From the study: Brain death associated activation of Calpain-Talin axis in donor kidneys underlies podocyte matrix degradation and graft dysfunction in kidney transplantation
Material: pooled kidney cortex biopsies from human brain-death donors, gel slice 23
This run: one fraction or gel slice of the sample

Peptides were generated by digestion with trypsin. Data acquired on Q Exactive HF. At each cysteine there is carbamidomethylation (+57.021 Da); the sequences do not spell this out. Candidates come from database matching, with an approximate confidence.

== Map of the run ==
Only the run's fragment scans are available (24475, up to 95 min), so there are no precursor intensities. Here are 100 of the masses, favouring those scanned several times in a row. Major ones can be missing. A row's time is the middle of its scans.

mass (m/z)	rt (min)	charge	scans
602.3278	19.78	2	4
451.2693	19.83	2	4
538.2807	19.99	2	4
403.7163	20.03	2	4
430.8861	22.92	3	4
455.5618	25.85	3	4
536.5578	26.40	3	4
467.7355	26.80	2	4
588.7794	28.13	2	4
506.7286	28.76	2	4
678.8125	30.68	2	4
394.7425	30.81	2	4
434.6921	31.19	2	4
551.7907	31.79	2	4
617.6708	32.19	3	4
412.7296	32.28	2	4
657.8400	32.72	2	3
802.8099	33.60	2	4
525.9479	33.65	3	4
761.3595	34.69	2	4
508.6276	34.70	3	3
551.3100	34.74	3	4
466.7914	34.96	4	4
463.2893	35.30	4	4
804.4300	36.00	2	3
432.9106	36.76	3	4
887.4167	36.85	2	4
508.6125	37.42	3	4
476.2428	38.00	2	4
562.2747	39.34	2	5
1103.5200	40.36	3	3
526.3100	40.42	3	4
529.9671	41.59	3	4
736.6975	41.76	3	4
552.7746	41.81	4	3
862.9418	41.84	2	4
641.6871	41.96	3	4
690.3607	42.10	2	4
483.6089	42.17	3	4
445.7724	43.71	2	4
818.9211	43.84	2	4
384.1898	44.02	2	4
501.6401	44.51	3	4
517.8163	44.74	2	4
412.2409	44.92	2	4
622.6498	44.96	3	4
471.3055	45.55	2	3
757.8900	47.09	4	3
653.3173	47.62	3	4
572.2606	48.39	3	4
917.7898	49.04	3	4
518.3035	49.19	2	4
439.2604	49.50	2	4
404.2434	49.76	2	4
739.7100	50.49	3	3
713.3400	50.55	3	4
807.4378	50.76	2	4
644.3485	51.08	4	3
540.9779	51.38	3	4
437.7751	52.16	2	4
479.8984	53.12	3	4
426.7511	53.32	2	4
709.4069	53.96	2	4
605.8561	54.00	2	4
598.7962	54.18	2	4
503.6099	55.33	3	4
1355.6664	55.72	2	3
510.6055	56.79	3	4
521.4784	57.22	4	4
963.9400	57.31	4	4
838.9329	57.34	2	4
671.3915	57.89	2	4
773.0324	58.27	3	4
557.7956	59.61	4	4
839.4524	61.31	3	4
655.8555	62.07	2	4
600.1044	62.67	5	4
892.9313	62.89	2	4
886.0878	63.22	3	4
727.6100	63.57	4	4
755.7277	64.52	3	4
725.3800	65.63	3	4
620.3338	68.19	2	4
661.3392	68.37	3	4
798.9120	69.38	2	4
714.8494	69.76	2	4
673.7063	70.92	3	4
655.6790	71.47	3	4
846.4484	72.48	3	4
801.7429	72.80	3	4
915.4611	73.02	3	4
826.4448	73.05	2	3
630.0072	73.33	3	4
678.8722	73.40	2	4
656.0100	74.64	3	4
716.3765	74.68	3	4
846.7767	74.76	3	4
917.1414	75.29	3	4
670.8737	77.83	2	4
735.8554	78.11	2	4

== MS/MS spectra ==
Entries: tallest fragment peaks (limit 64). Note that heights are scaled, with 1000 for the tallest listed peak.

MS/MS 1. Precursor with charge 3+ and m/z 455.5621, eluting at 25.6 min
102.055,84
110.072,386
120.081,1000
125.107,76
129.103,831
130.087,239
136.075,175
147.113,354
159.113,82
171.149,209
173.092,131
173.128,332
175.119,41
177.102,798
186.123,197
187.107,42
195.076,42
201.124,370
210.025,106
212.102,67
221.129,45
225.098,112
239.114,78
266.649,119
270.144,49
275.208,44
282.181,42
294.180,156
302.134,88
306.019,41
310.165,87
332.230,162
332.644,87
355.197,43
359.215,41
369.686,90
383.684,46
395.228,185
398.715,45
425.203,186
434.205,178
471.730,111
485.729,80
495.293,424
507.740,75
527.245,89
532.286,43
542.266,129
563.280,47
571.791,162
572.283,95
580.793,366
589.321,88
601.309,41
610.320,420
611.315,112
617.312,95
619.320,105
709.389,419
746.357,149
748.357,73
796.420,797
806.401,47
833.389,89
Peptide: GFGR[Methyl]GGAESHTFK - more likely than not, 80% / another sequence or form - less likely, 20%
Fragment matches:
* 147.113 = y(1) +K
* 294.180 = y(2) +F
* 395.228 = y(3) +T
* 532.286 = y(4) +H
* 266.649 = y(4)^2
* 619.320 = y(5) +S
* 310.165 = y(5)^2
* 748.357 = y(6) +E
* 580.793 = y(11)^2
* 617.312 = b(7)
* 746.357 = b(8) +E
* 833.389 = b(9) +S
* 485.729 = b(10)^2 +H
* 129.103 = y(1)-18
* 130.087 = y(1)-17
* 601.309 = y(5)-18
* 571.791 = y(11)-18^2
* 572.283 = y(11)-17^2
* 527.245 = b(11)-18^2
* 177.102 = a(2)
* 589.321 = a(7)
* 225.098 = int. SH
* 239.114 = int. HT
* 102.055 = Imm-E
* 110.072 = Imm-H
* 120.081 = Imm-F

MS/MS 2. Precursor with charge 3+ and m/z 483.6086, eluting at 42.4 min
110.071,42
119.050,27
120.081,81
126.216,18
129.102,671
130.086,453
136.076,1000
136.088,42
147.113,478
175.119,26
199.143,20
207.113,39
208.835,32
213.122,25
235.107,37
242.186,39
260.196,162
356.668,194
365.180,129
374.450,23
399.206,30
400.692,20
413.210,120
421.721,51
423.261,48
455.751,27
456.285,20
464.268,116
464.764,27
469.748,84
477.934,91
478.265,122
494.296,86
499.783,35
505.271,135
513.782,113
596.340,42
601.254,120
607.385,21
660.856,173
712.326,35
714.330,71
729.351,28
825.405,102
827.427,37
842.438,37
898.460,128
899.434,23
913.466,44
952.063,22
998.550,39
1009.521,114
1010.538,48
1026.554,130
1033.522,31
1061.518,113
Peptide: KEERADLIAYLK - almost certain, 99%
Fragment matches:
* 147.113 = y(1) +K
* 260.196 = y(2) +L
* 423.261 = y(3) +Y
* 494.296 = y(4) +A
* 607.385 = y(5) +I
* 596.340 = y(10)^2
* 660.856 = y(11)^2 +E
* 729.351 = b(6)
* 365.180 = b(6)^2
* 842.438 = b(7) +L
* 421.721 = b(7)^2
* 478.265 = b(8)^2 +I
* 1026.554 = b(9) +A
* 513.782 = b(9)^2
* 129.102 = y(1)-18
* 130.086 = y(1)-17
* 242.186 = y(2)-18
* 712.326 = b(6)-17
* 356.668 = b(6)-17^2
* 825.405 = b(7)-17
* 413.210 = b(7)-17^2
* 469.748 = b(8)-17^2
* 1009.521 = b(9)-17
* 505.271 = b(9)-17^2
* 477.934 = parent-17^3
* 207.113 = int. AY-28
* 235.107 = int. AY
* 136.076 = Imm-Y

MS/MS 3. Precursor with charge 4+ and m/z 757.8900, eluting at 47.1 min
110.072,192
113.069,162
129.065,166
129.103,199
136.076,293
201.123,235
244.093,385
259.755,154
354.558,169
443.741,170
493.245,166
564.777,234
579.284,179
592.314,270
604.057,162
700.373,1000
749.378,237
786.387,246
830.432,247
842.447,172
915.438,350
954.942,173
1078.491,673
Peptide: GADINAPDKHHITPLLSAVYEGHVSCVK - highly likely, 90%
Fragment matches:
* 493.245 = y(4)
* 592.314 = y(5) +V
* 786.387 = y(7) +GH
* 915.438 = y(8) +E
* 1078.491 = y(9) +Y
* 129.065 = b(2) +GA
* 244.093 = b(3) +D
* 129.103 = y(1)-18
* 201.123 = int. LS
* 110.072 = Imm-H
* 136.076 = Imm-Y

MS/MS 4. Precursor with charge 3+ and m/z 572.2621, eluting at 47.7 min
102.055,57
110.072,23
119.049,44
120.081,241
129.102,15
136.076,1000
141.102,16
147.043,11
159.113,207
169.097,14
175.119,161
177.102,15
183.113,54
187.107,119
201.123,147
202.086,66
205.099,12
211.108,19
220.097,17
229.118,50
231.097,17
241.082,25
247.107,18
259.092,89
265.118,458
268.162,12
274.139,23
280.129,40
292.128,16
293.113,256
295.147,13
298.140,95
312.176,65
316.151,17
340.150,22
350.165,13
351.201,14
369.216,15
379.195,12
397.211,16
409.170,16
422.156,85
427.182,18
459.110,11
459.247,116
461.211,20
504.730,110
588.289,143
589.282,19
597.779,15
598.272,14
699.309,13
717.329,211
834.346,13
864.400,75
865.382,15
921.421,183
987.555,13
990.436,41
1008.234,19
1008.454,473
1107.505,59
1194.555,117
Peptide: YEEVSVSGFEEFHR - almost certain, 99%
Fragment matches:
* 175.119 = y(1) +R
* 312.176 = y(2) +H
* 459.247 = y(3) +F
* 588.289 = y(4) +E
* 717.329 = y(5) +E
* 864.400 = y(6) +F
* 921.421 = y(7) +G
* 461.211 = y(7)^2
* 1008.454 = y(8) +S
* 504.730 = y(8)^2
* 1194.555 = y(10) +SV
* 597.779 = y(10)^2
* 293.113 = b(2) +YE
* 422.156 = b(3) +E
* 295.147 = y(2)-17
* 350.165 = y(5)-18^2
* 990.436 = y(8)-18
* 265.118 = a(2)
* 159.113 = int. VS-28
* 169.097 = int. VS-18
* 177.102 = int. GF-28
* 187.107 = int. VS
* 201.123 = int. EV-28
* 205.099 = int. GF
* 211.108 = int. EV-18
* 229.118 = int. EV
* 231.097 = int. EE-28
* 241.082 = int. EE-18
* 259.092 = int. EE
* 274.139 = int. SVS
* 292.128 = int. SGF
* 298.140 = int. EVS-18
* 316.151 = int. EVS
* 102.055 = Imm-E
* 110.072 = Imm-H
* 120.081 = Imm-F
* 136.076 = Imm-Y

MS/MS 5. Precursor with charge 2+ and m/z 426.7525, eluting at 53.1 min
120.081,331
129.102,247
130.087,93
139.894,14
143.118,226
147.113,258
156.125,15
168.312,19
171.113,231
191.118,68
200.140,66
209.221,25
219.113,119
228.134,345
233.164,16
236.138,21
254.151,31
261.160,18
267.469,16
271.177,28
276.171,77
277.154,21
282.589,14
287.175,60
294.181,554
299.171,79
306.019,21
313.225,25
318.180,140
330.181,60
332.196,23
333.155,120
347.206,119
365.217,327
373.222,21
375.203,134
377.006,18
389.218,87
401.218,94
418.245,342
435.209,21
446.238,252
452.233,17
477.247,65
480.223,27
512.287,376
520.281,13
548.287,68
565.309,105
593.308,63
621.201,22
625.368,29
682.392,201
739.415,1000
Peptide: IGGIFAFK - almost certain, 99%
Fragment matches:
* 147.113 = y(1) +K
* 294.181 = y(2) +F
* 365.217 = y(3) +A
* 512.287 = y(4) +F
* 625.368 = y(5) +I
* 682.392 = y(6) +G
* 739.415 = y(7) +G
* 171.113 = b(2) +IG
* 228.134 = b(3) +G
* 129.102 = y(1)-18
* 130.087 = y(1)-17
* 276.171 = y(2)-18
* 277.154 = y(2)-17
* 347.206 = y(3)-18
* 143.118 = a(2)
* 200.140 = a(3)
* 191.118 = int. FA-28
* 219.113 = int. FA
* 233.164 = int. IF-28
* 261.160 = int. IF
* 318.180 = int. GIF
* 332.196 = int. IFA
* 375.203 = int. GGIF
* 389.218 = int. GIFA
* 120.081 = Imm-F

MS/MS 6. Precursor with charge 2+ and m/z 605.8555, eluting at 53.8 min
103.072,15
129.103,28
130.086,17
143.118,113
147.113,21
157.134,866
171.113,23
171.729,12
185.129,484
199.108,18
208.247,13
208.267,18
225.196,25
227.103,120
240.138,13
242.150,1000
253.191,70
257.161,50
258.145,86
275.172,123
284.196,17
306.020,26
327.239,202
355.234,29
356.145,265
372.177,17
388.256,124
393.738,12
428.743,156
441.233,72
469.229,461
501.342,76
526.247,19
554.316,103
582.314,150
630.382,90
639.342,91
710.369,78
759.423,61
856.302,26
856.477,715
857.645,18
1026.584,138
Peptide: AIGLPEELIQK - almost certain, 99%
Fragment matches:
* 147.113 = y(1) +K
* 275.172 = y(2) +Q
* 388.256 = y(3) +I
* 501.342 = y(4) +L
* 630.382 = y(5) +E
* 759.423 = y(6) +E
* 856.477 = y(7) +P
* 428.743 = y(7)^2
* 1026.584 = y(9) +GL
* 185.129 = b(2) +AI
* 242.150 = b(3) +G
* 355.234 = b(4) +L
* 710.369 = b(7) +PEE
* 129.103 = y(1)-18
* 130.086 = y(1)-17
* 257.161 = y(2)-18
* 258.145 = y(2)-17
* 157.134 = a(2)
* 327.239 = a(4)
* 143.118 = int. IG-28
* 171.113 = int. IG
* 199.108 = int. PE-28
* 227.103 = int. PE
* 284.196 = int. IGL
* 356.145 = int. PEE
* 372.177 = int. EEL
* 469.229 = int. LPEE
* 582.314 = int. PEELI

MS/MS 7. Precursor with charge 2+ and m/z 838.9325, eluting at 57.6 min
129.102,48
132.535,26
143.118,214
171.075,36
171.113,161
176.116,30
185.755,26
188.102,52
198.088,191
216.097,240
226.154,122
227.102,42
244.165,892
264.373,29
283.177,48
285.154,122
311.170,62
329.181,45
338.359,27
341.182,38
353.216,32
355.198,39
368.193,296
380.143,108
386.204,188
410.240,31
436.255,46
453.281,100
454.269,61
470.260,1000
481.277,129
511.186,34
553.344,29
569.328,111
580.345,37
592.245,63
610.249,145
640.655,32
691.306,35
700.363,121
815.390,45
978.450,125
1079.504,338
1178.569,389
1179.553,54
Peptide: GINTLVTYDMVPEPK - almost certain, 99%
Fragment matches:
* 244.165 = y(2) +PK
* 470.260 = y(4) +PE
* 569.328 = y(5) +V
* 700.363 = y(6) +M
* 815.390 = y(7) +D
* 978.450 = y(8) +Y
* 1079.504 = y(9) +T
* 1178.569 = y(10) +V
* 171.113 = b(2) +GI
* 285.154 = b(3) +N
* 386.204 = b(4) +T
* 129.102 = y(1)-18
* 226.154 = y(2)-18
* 355.198 = y(3)-18
* 368.193 = b(4)-18
* 481.277 = b(5)-18
* 580.345 = b(6)-18
* 143.118 = a(2)
* 188.102 = int. NT-28
* 198.088 = int. NT-18
* 216.097 = int. NT
* 227.102 = int. PE
* 311.170 = int. INT-18
* 329.181 = int. INT
* 380.143 = int. TYD
* 511.186 = int. TYDM

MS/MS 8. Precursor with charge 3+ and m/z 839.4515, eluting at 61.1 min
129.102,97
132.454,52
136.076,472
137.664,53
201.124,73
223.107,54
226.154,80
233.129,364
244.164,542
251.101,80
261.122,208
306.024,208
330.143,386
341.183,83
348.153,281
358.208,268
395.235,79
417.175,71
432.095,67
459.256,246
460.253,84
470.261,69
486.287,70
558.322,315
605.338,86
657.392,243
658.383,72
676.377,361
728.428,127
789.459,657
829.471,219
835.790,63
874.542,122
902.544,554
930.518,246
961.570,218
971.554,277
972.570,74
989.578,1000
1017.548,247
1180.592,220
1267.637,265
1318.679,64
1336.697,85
Peptide: RYTIAALLSPYSYSTTAVVTNPK - almost certain, 99%
Fragment matches:
* 244.164 = y(2) +PK
* 358.208 = y(3) +N
* 459.256 = y(4) +T
* 558.322 = y(5) +V
* 657.392 = y(6) +V
* 728.428 = y(7) +A
* 829.471 = y(8) +T
* 930.518 = y(9) +T
* 1017.548 = y(10) +S
* 1267.637 = y(12) +SY
* 605.338 = b(5)
* 676.377 = b(6) +A
* 789.459 = b(7) +L
* 395.235 = b(7)^2
* 902.544 = b(8) +L
* 989.578 = b(9) +S
* 129.102 = y(1)-18
* 226.154 = y(2)-18
* 341.183 = y(3)-17
* 971.554 = b(9)-18
* 486.287 = b(9)-18^2
* 201.124 = int. LS
* 223.107 = int. YS-28
* 233.129 = int. PY-28
* 251.101 = int. YS
* 261.122 = int. PY
* 330.143 = int. SPY-18
* 348.153 = int. SPY
* 136.076 = Imm-Y

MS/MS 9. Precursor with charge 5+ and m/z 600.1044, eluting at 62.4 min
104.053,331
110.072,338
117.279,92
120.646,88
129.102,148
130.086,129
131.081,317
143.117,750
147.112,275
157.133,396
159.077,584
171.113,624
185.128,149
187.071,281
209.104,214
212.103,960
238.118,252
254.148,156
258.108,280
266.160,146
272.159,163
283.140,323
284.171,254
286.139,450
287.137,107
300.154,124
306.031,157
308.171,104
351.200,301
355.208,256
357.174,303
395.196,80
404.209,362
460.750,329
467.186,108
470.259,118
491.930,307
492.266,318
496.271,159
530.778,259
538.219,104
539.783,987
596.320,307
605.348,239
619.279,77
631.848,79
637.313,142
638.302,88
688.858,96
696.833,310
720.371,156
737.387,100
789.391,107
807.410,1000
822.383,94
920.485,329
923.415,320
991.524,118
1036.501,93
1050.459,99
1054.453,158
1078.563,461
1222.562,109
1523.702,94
Peptide: VADALTNAVAHVDDMPNALSALSDLHAHK - almost certain, 99%
Fragment matches:
* 147.112 = y(1) +K
* 284.171 = y(2) +H
* 355.208 = y(3) +A
* 492.266 = y(4) +H
* 605.348 = y(5) +L
* 720.371 = y(6) +D
* 807.410 = y(7) +S
* 404.209 = y(7)^2
* 920.485 = y(8) +L
* 460.750 = y(8)^2
* 991.524 = y(9) +A
* 496.271 = y(9)^2
* 1078.563 = y(10) +S
* 539.783 = y(10)^2
* 596.320 = y(11)^2 +L
* 631.848 = y(12)^2 +A
* 688.858 = y(13)^2 +N
* 737.387 = y(14)^2 +P
* 491.930 = y(14)^3
* 171.113 = b(2) +VA
* 286.139 = b(3) +D
* 357.174 = b(4) +A
* 470.259 = b(5) +L
* 696.833 = b(14)^2
* 1523.702 = b(15) +M
* 129.102 = y(1)-18
* 130.086 = y(1)-17
* 266.160 = y(2)-18
* 789.391 = y(7)-18
* 530.778 = y(10)-18^2
* 143.117 = a(2)
* 131.081 = int. SA-28
* 157.133 = int. AL-28
* 159.077 = int. SA
* 185.128 = int. AL
* 187.071 = int. AD
* 209.104 = int. AH
* 212.103 = int. PN
* 254.148 = int. ALS-18
* 258.108 = int. ADA
* 272.159 = int. ALS
* 283.140 = int. PNA
* 300.154 = int. DAL
* 308.171 = int. VAH
* 467.186 = int. HVDD
* 104.053 = Imm-M
* 110.072 = Imm-H

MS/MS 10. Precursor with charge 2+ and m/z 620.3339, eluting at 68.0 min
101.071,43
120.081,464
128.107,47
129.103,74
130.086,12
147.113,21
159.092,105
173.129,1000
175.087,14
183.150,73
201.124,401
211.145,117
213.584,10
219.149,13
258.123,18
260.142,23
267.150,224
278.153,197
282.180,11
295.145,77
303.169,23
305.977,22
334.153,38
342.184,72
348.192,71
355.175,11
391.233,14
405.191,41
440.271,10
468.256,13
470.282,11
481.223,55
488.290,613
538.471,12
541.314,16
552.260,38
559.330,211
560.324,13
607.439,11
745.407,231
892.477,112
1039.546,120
Peptide: TVFFWAPIMK - almost certain, 99%
Fragment matches:
* 147.113 = y(1) +K
* 278.153 = y(2) +M
* 488.290 = y(4) +PI
* 559.330 = y(5) +A
* 745.407 = y(6) +W
* 892.477 = y(7) +F
* 1039.546 = y(8) +F
* 201.124 = b(2) +TV
* 348.192 = b(3) +F
* 129.103 = y(1)-18
* 130.086 = y(1)-17
* 260.142 = y(2)-18
* 470.282 = y(4)-18
* 173.129 = a(2)
* 183.150 = int. PI-28
* 211.145 = int. PI
* 258.123 = int. WA
* 267.150 = int. FF-28
* 282.180 = int. API
* 295.145 = int. FF
* 334.153 = int. FW
* 342.184 = int. PIM
* 355.175 = int. WAP
* 405.191 = int. FWA
* 481.223 = int. FFW
* 552.260 = int. FFWA
* 120.081 = Imm-F
* 159.092 = Imm-W

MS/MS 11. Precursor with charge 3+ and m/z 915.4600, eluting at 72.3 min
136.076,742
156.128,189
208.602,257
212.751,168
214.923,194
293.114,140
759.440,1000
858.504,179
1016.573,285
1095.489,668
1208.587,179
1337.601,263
Peptide: VDIDDHTDLAIEYEVSAVPTVLAMK - highly likely, 90%
Fragment matches:
* 759.440 = y(7)
* 858.504 = y(8) +V
* 1016.573 = y(10) +SA
* 1095.489 = b(10)
* 1208.587 = b(11) +I
* 1337.601 = b(12) +E
* 293.114 = int. EY
* 136.076 = Imm-Y

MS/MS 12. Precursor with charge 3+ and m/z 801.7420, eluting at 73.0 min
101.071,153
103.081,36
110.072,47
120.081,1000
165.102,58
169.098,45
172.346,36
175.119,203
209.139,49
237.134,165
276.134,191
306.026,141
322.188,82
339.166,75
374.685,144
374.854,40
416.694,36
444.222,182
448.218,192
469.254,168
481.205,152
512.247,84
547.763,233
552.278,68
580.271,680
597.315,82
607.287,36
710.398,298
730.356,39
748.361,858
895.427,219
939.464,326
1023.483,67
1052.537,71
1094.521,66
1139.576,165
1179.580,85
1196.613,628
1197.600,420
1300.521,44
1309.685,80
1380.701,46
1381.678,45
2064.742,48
Peptide: HVEDVPAFQALGSLNDLQFFR - almost certain, 99%
Fragment matches:
* 175.119 = y(1) +R
* 322.188 = y(2) +F
* 469.254 = y(3) +F
* 597.315 = y(4) +Q
* 710.398 = y(5) +L
* 939.464 = y(7) +ND
* 1052.537 = y(8) +L
* 1139.576 = y(9) +S
* 1196.613 = y(10) +G
* 1309.685 = y(11) +L
* 1380.701 = y(12) +A
* 237.134 = b(2) +HV
* 481.205 = b(4) +ED
* 580.271 = b(5) +V
* 339.166 = b(6)^2 +P
* 748.361 = b(7) +A
* 374.685 = b(7)^2
* 895.427 = b(8) +F
* 448.218 = b(8)^2
* 1023.483 = b(9) +Q
* 512.247 = b(9)^2
* 1094.521 = b(10) +A
* 547.763 = b(10)^2
* 1179.580 = y(10)-17
* 730.356 = b(7)-18
* 209.139 = a(2)
* 552.278 = a(5)
* 169.098 = int. PA
* 276.134 = int. FQ
* 444.222 = int. PAFQ
* 101.071 = Imm-Q
* 110.072 = Imm-H
* 120.081 = Imm-F

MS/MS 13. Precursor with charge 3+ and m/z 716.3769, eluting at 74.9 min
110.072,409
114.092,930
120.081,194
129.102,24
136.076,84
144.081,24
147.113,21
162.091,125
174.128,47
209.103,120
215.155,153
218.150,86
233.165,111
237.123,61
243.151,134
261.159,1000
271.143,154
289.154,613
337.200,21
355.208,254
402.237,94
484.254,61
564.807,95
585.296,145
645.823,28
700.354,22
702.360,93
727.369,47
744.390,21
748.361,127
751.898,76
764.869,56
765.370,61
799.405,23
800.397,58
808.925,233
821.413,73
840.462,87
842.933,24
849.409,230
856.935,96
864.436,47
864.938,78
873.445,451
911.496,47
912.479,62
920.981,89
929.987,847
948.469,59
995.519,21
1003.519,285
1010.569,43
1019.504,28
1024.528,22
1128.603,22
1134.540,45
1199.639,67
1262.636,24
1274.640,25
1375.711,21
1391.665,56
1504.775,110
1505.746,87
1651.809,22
Peptide: [Acetyl]-VFLENVIRDAVTYTEHAK - more likely than not, 75% / another sequence or form - less likely, 25%
Fragment matches:
* 147.113 = y(1) +K
* 218.150 = y(2) +A
* 355.208 = y(3) +H
* 484.254 = y(4) +E
* 585.296 = y(5) +T
* 748.361 = y(6) +Y
* 849.409 = y(7) +T
* 948.469 = y(8) +V
* 1019.504 = y(9) +A
* 1134.540 = y(10) +D
* 645.823 = y(11)^2 +R
* 702.360 = y(12)^2 +I
* 751.898 = y(13)^2 +V
* 808.925 = y(14)^2 +N
* 873.445 = y(15)^2 +E
* 929.987 = y(16)^2 +L
* 1003.519 = y(17)^2 +F
* 289.154 = b(2) +[Acetyl]-VF
* 402.237 = b(3) +L
* 744.390 = b(6) +ENV
* 1128.603 = b(9) +IRD
* 564.807 = b(9)^2
* 1199.639 = b(10) +A
* 129.102 = y(1)-18
* 337.200 = y(3)-18
* 800.397 = y(14)-17^2
* 864.436 = y(15)-18^2
* 864.938 = y(15)-17^2
* 920.981 = y(16)-18^2
* 271.143 = b(2)-18
* 727.369 = b(6)-17
* 114.092 = a(1)
* 261.159 = a(2)
* 209.103 = int. HA
* 110.072 = Imm-H
* 120.081 = Imm-F
* 136.076 = Imm-Y

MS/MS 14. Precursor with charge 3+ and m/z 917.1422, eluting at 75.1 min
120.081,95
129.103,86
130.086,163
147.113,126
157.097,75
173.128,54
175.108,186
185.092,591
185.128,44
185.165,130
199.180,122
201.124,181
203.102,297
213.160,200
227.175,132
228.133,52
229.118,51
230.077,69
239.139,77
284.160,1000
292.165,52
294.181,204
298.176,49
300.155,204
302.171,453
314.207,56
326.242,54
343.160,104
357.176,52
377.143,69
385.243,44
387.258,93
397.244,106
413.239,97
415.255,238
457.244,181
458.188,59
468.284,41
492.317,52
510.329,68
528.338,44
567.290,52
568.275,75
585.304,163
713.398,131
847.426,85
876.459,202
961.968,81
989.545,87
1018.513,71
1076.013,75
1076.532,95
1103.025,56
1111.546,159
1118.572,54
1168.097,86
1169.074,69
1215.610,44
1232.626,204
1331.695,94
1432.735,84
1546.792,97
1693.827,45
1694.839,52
Peptide: TTVLLADINDFNTVNEIYKQYFK - almost certain, 99%
Fragment matches:
* 147.113 = y(1) +K
* 294.181 = y(2) +F
* 457.244 = y(3) +Y
* 585.304 = y(4) +Q
* 713.398 = y(5) +K
* 876.459 = y(6) +Y
* 989.545 = y(7) +I
* 1118.572 = y(8) +E
* 1232.626 = y(9) +N
* 1331.695 = y(10) +V
* 1432.735 = y(11) +T
* 1546.792 = y(12) +N
* 847.426 = y(13)^2 +F
* 961.968 = y(15)^2 +ND
* 1018.513 = y(16)^2 +I
* 1076.013 = y(17)^2 +D
* 1111.546 = y(18)^2 +A
* 1168.097 = y(19)^2 +L
* 203.102 = b(2) +TT
* 302.171 = b(3) +V
* 415.255 = b(4) +L
* 528.338 = b(5) +L
* 129.103 = y(1)-18
* 130.086 = y(1)-17
* 567.290 = y(4)-18
* 568.275 = y(4)-17
* 1215.610 = y(9)-17
* 1103.025 = y(18)-17^2
* 185.092 = b(2)-18
* 284.160 = b(3)-18
* 397.244 = b(4)-18
* 510.329 = b(5)-18
* 175.108 = a(2)
* 387.258 = a(4)
* 173.128 = int. TV-28
* 185.128 = int. LA
* 185.165 = int. VL-28
* 199.180 = int. LL-28
* 201.124 = int. TV
* 213.160 = int. VL
* 227.175 = int. LL
* 228.133 = int. IN
* 229.118 = int. DI
* 230.077 = int. ND
* 292.165 = int. YK
* 300.155 = int. LAD
* 314.207 = int. TVL
* 326.242 = int. VLL
* 343.160 = int. DIN
* 357.176 = int. NEI
* 377.143 = int. NDF
* 413.239 = int. LLAD
* 458.188 = int. DIND
* 120.081 = Imm-F

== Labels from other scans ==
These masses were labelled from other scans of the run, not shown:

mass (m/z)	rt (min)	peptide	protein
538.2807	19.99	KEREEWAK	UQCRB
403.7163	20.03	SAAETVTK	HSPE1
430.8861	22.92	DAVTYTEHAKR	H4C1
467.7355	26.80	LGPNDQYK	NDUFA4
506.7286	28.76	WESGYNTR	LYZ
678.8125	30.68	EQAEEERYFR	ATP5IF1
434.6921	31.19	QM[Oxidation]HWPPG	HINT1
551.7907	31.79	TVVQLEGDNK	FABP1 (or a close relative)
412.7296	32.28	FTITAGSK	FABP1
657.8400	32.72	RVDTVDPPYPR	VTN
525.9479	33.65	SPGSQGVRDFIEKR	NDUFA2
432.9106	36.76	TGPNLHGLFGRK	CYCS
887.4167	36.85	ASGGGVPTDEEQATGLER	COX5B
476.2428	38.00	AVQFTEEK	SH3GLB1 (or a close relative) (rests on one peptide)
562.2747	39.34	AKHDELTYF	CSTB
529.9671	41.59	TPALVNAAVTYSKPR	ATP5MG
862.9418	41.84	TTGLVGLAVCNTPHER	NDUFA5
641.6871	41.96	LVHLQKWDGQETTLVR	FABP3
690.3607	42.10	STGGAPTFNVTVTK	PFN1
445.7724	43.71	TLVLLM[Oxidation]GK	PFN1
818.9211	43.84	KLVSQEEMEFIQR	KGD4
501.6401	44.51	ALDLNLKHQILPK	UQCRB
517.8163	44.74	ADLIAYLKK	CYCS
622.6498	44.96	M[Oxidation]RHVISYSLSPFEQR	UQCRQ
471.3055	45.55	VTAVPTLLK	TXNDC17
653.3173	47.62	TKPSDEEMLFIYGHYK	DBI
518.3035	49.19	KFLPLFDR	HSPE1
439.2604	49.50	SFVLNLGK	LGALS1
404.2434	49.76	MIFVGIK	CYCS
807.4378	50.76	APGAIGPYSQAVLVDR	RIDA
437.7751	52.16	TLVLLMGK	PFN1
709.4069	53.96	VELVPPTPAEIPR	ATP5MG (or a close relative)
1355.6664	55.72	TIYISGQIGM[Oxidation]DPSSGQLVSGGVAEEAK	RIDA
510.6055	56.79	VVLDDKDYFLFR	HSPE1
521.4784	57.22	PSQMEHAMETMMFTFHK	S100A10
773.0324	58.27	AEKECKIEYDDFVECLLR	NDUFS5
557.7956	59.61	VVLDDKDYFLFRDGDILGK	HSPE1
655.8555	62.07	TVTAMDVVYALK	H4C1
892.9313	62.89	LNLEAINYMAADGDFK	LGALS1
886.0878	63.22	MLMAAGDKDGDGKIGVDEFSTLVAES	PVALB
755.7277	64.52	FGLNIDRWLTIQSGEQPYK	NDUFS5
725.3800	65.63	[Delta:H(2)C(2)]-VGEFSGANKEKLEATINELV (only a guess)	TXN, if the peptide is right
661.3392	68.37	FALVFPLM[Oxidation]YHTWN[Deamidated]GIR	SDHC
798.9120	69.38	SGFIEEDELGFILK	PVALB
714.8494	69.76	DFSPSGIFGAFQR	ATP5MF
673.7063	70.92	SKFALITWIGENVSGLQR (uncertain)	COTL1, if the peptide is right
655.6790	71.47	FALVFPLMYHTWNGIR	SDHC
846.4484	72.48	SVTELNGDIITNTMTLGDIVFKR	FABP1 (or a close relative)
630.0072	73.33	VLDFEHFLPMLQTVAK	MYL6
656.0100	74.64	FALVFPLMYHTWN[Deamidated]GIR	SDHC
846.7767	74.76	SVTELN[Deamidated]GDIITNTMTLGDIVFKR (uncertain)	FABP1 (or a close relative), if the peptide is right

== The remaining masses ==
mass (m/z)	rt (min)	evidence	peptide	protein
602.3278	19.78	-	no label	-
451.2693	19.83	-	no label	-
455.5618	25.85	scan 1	GFGR[Methyl]GGAESHTFK (uncertain)	CRIP1, if the peptide is right
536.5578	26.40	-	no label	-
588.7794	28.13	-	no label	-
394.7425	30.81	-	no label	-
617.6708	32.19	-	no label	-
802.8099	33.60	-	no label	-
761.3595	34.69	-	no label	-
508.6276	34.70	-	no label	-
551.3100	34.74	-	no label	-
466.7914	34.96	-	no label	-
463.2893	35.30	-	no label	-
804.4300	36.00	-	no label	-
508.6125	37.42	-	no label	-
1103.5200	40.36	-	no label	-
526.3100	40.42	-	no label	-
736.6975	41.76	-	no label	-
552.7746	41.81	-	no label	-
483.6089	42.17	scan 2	KEERADLIAYLK	CYCS
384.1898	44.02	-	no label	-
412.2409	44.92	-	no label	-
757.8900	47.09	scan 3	GADINAPDKHHITPLLSAVYEGHVSCVK	MTPN
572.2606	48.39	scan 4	YEEVSVSGFEEFHR	TXNDC17
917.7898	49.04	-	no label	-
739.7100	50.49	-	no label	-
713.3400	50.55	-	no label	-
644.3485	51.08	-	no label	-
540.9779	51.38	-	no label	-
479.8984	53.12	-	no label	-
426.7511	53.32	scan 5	IGGIFAFK	SCP2
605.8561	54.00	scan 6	AIGLPEELIQK	FABP1
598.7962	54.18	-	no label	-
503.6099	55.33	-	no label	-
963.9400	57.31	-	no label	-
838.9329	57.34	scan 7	GINTLVTYDMVPEPK	COX5A
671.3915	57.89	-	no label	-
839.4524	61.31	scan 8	RYTIAALLSPYSYSTTAVVTNPK	TTR
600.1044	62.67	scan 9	VADALTNAVAHVDDMPNALSALSDLHAHK	HBA1 (or a close relative)
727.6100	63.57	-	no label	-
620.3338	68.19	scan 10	TVFFWAPIMK	MPC2
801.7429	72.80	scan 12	HVEDVPAFQALGSLNDLQFFR	AZGP1
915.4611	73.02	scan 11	VDIDDHTDLAIEYEVSAVPTVLAMK	TXN2
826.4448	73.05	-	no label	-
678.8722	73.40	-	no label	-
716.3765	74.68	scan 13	[Acetyl]-VFLENVIRDAVTYTEHAK (uncertain)	H4C1, if the peptide is right
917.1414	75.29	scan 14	TTVLLADINDFNTVNEIYKQYFK	RIDA
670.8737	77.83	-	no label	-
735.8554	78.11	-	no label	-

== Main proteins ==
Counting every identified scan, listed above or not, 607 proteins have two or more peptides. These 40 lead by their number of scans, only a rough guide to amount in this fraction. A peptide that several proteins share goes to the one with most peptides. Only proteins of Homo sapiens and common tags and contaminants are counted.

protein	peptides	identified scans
Histone H4 (H4C1, P62805)	25	389
2-iminobutanoate/2-iminopropanoate deaminase (RIDA, P52758)	17	150
Profilin-1 (PFN1, P07737)	22	117
Fatty acid-binding protein, liver (FABP1, P07148)	21	104
10 kDa heat shock protein, mitochondrial (HSPE1, P61604)	22	103
Thioredoxin (TXN, P10599)	11	73
D-dopachrome decarboxylase (DDT, P30046)	10	72
Fatty acid-binding protein, heart (FABP3, P05413)	16	69
Adenosine 5'-monophosphoramidase HINT1 (HINT1, P49773)	12	64
Cytochrome c (CYCS, P99999)	17	60
Hemoglobin subunit alpha (HBA1, P69905)	10	60
Macrophage migration inhibitory factor (MIF, P14174)	7	60
Actin, cytoplasmic 2 (ACTG1, P63261)	24	59
Cytochrome b-c1 complex subunit 7 (UQCRB, P14927)	17	56
Sterol carrier protein 2 (SCP2, P22307)	24	55
Cytochrome c oxidase subunit 5B, mitochondrial (COX5B, P10606)	20	46
CDGSH iron-sulfur domain-containing protein 1 (CISD1, Q9NZ45)	13	46
Cytochrome c oxidase subunit 5A, mitochondrial (COX5A, P20674)	12	46
Galectin-1 (LGALS1, P09382)	13	44
Succinate dehydrogenase cytochrome b560 subunit, mitochondrial (SDHC, Q99643)	9	44
Hemoglobin subunit beta (HBB, P68871)	13	42
Albumin (ALB, P02769, Bos taurus), a common contaminant	20	41
Lysozyme C (LYZ, P61626)	13	41
Cytochrome b-c1 complex subunit 8 (UQCRQ, O14949)	11	37
NADH dehydrogenase [ubiquinone] 1 alpha subcomplex subunit 5 (NDUFA5, Q16718)	15	35
Albumin (ALB, P02768)	26	34
NADH dehydrogenase [ubiquinone] iron-sulfur protein 5 (NDUFS5, O43920)	12	33
Acyl-CoA-binding protein (DBI, P07108)	14	31
ATP synthase F(0) complex subunit g, mitochondrial (ATP5MG, O75964)	11	31
Histone H2B type 1-D (H2BC5, P58876) (or a close relative)	10	30
Myosin light polypeptide 6 (MYL6, P60660)	12	29
ATP synthase F(0) complex subunit f, mitochondrial (ATP5MF, P56134)	8	27
Profilin-2 (PFN2, P35080)	15	26
Cytochrome c oxidase subunit 6C (COX6C, P09669)	13	26
NADH dehydrogenase [ubiquinone] 1 subunit C2 (NDUFC2, O95298)	12	26
NADH dehydrogenase [ubiquinone] 1 alpha subcomplex subunit 11 (NDUFA11, Q86Y39)	10	26
Histone H1.4 (H1-4, P10412)	19	25
Histone H3.3 (H3-3A, P84243)	11	25
Coactosin-like protein (COTL1, Q14019)	18	24
Glyceraldehyde-3-phosphate dehydrogenase (GAPDH, P04406)	16	23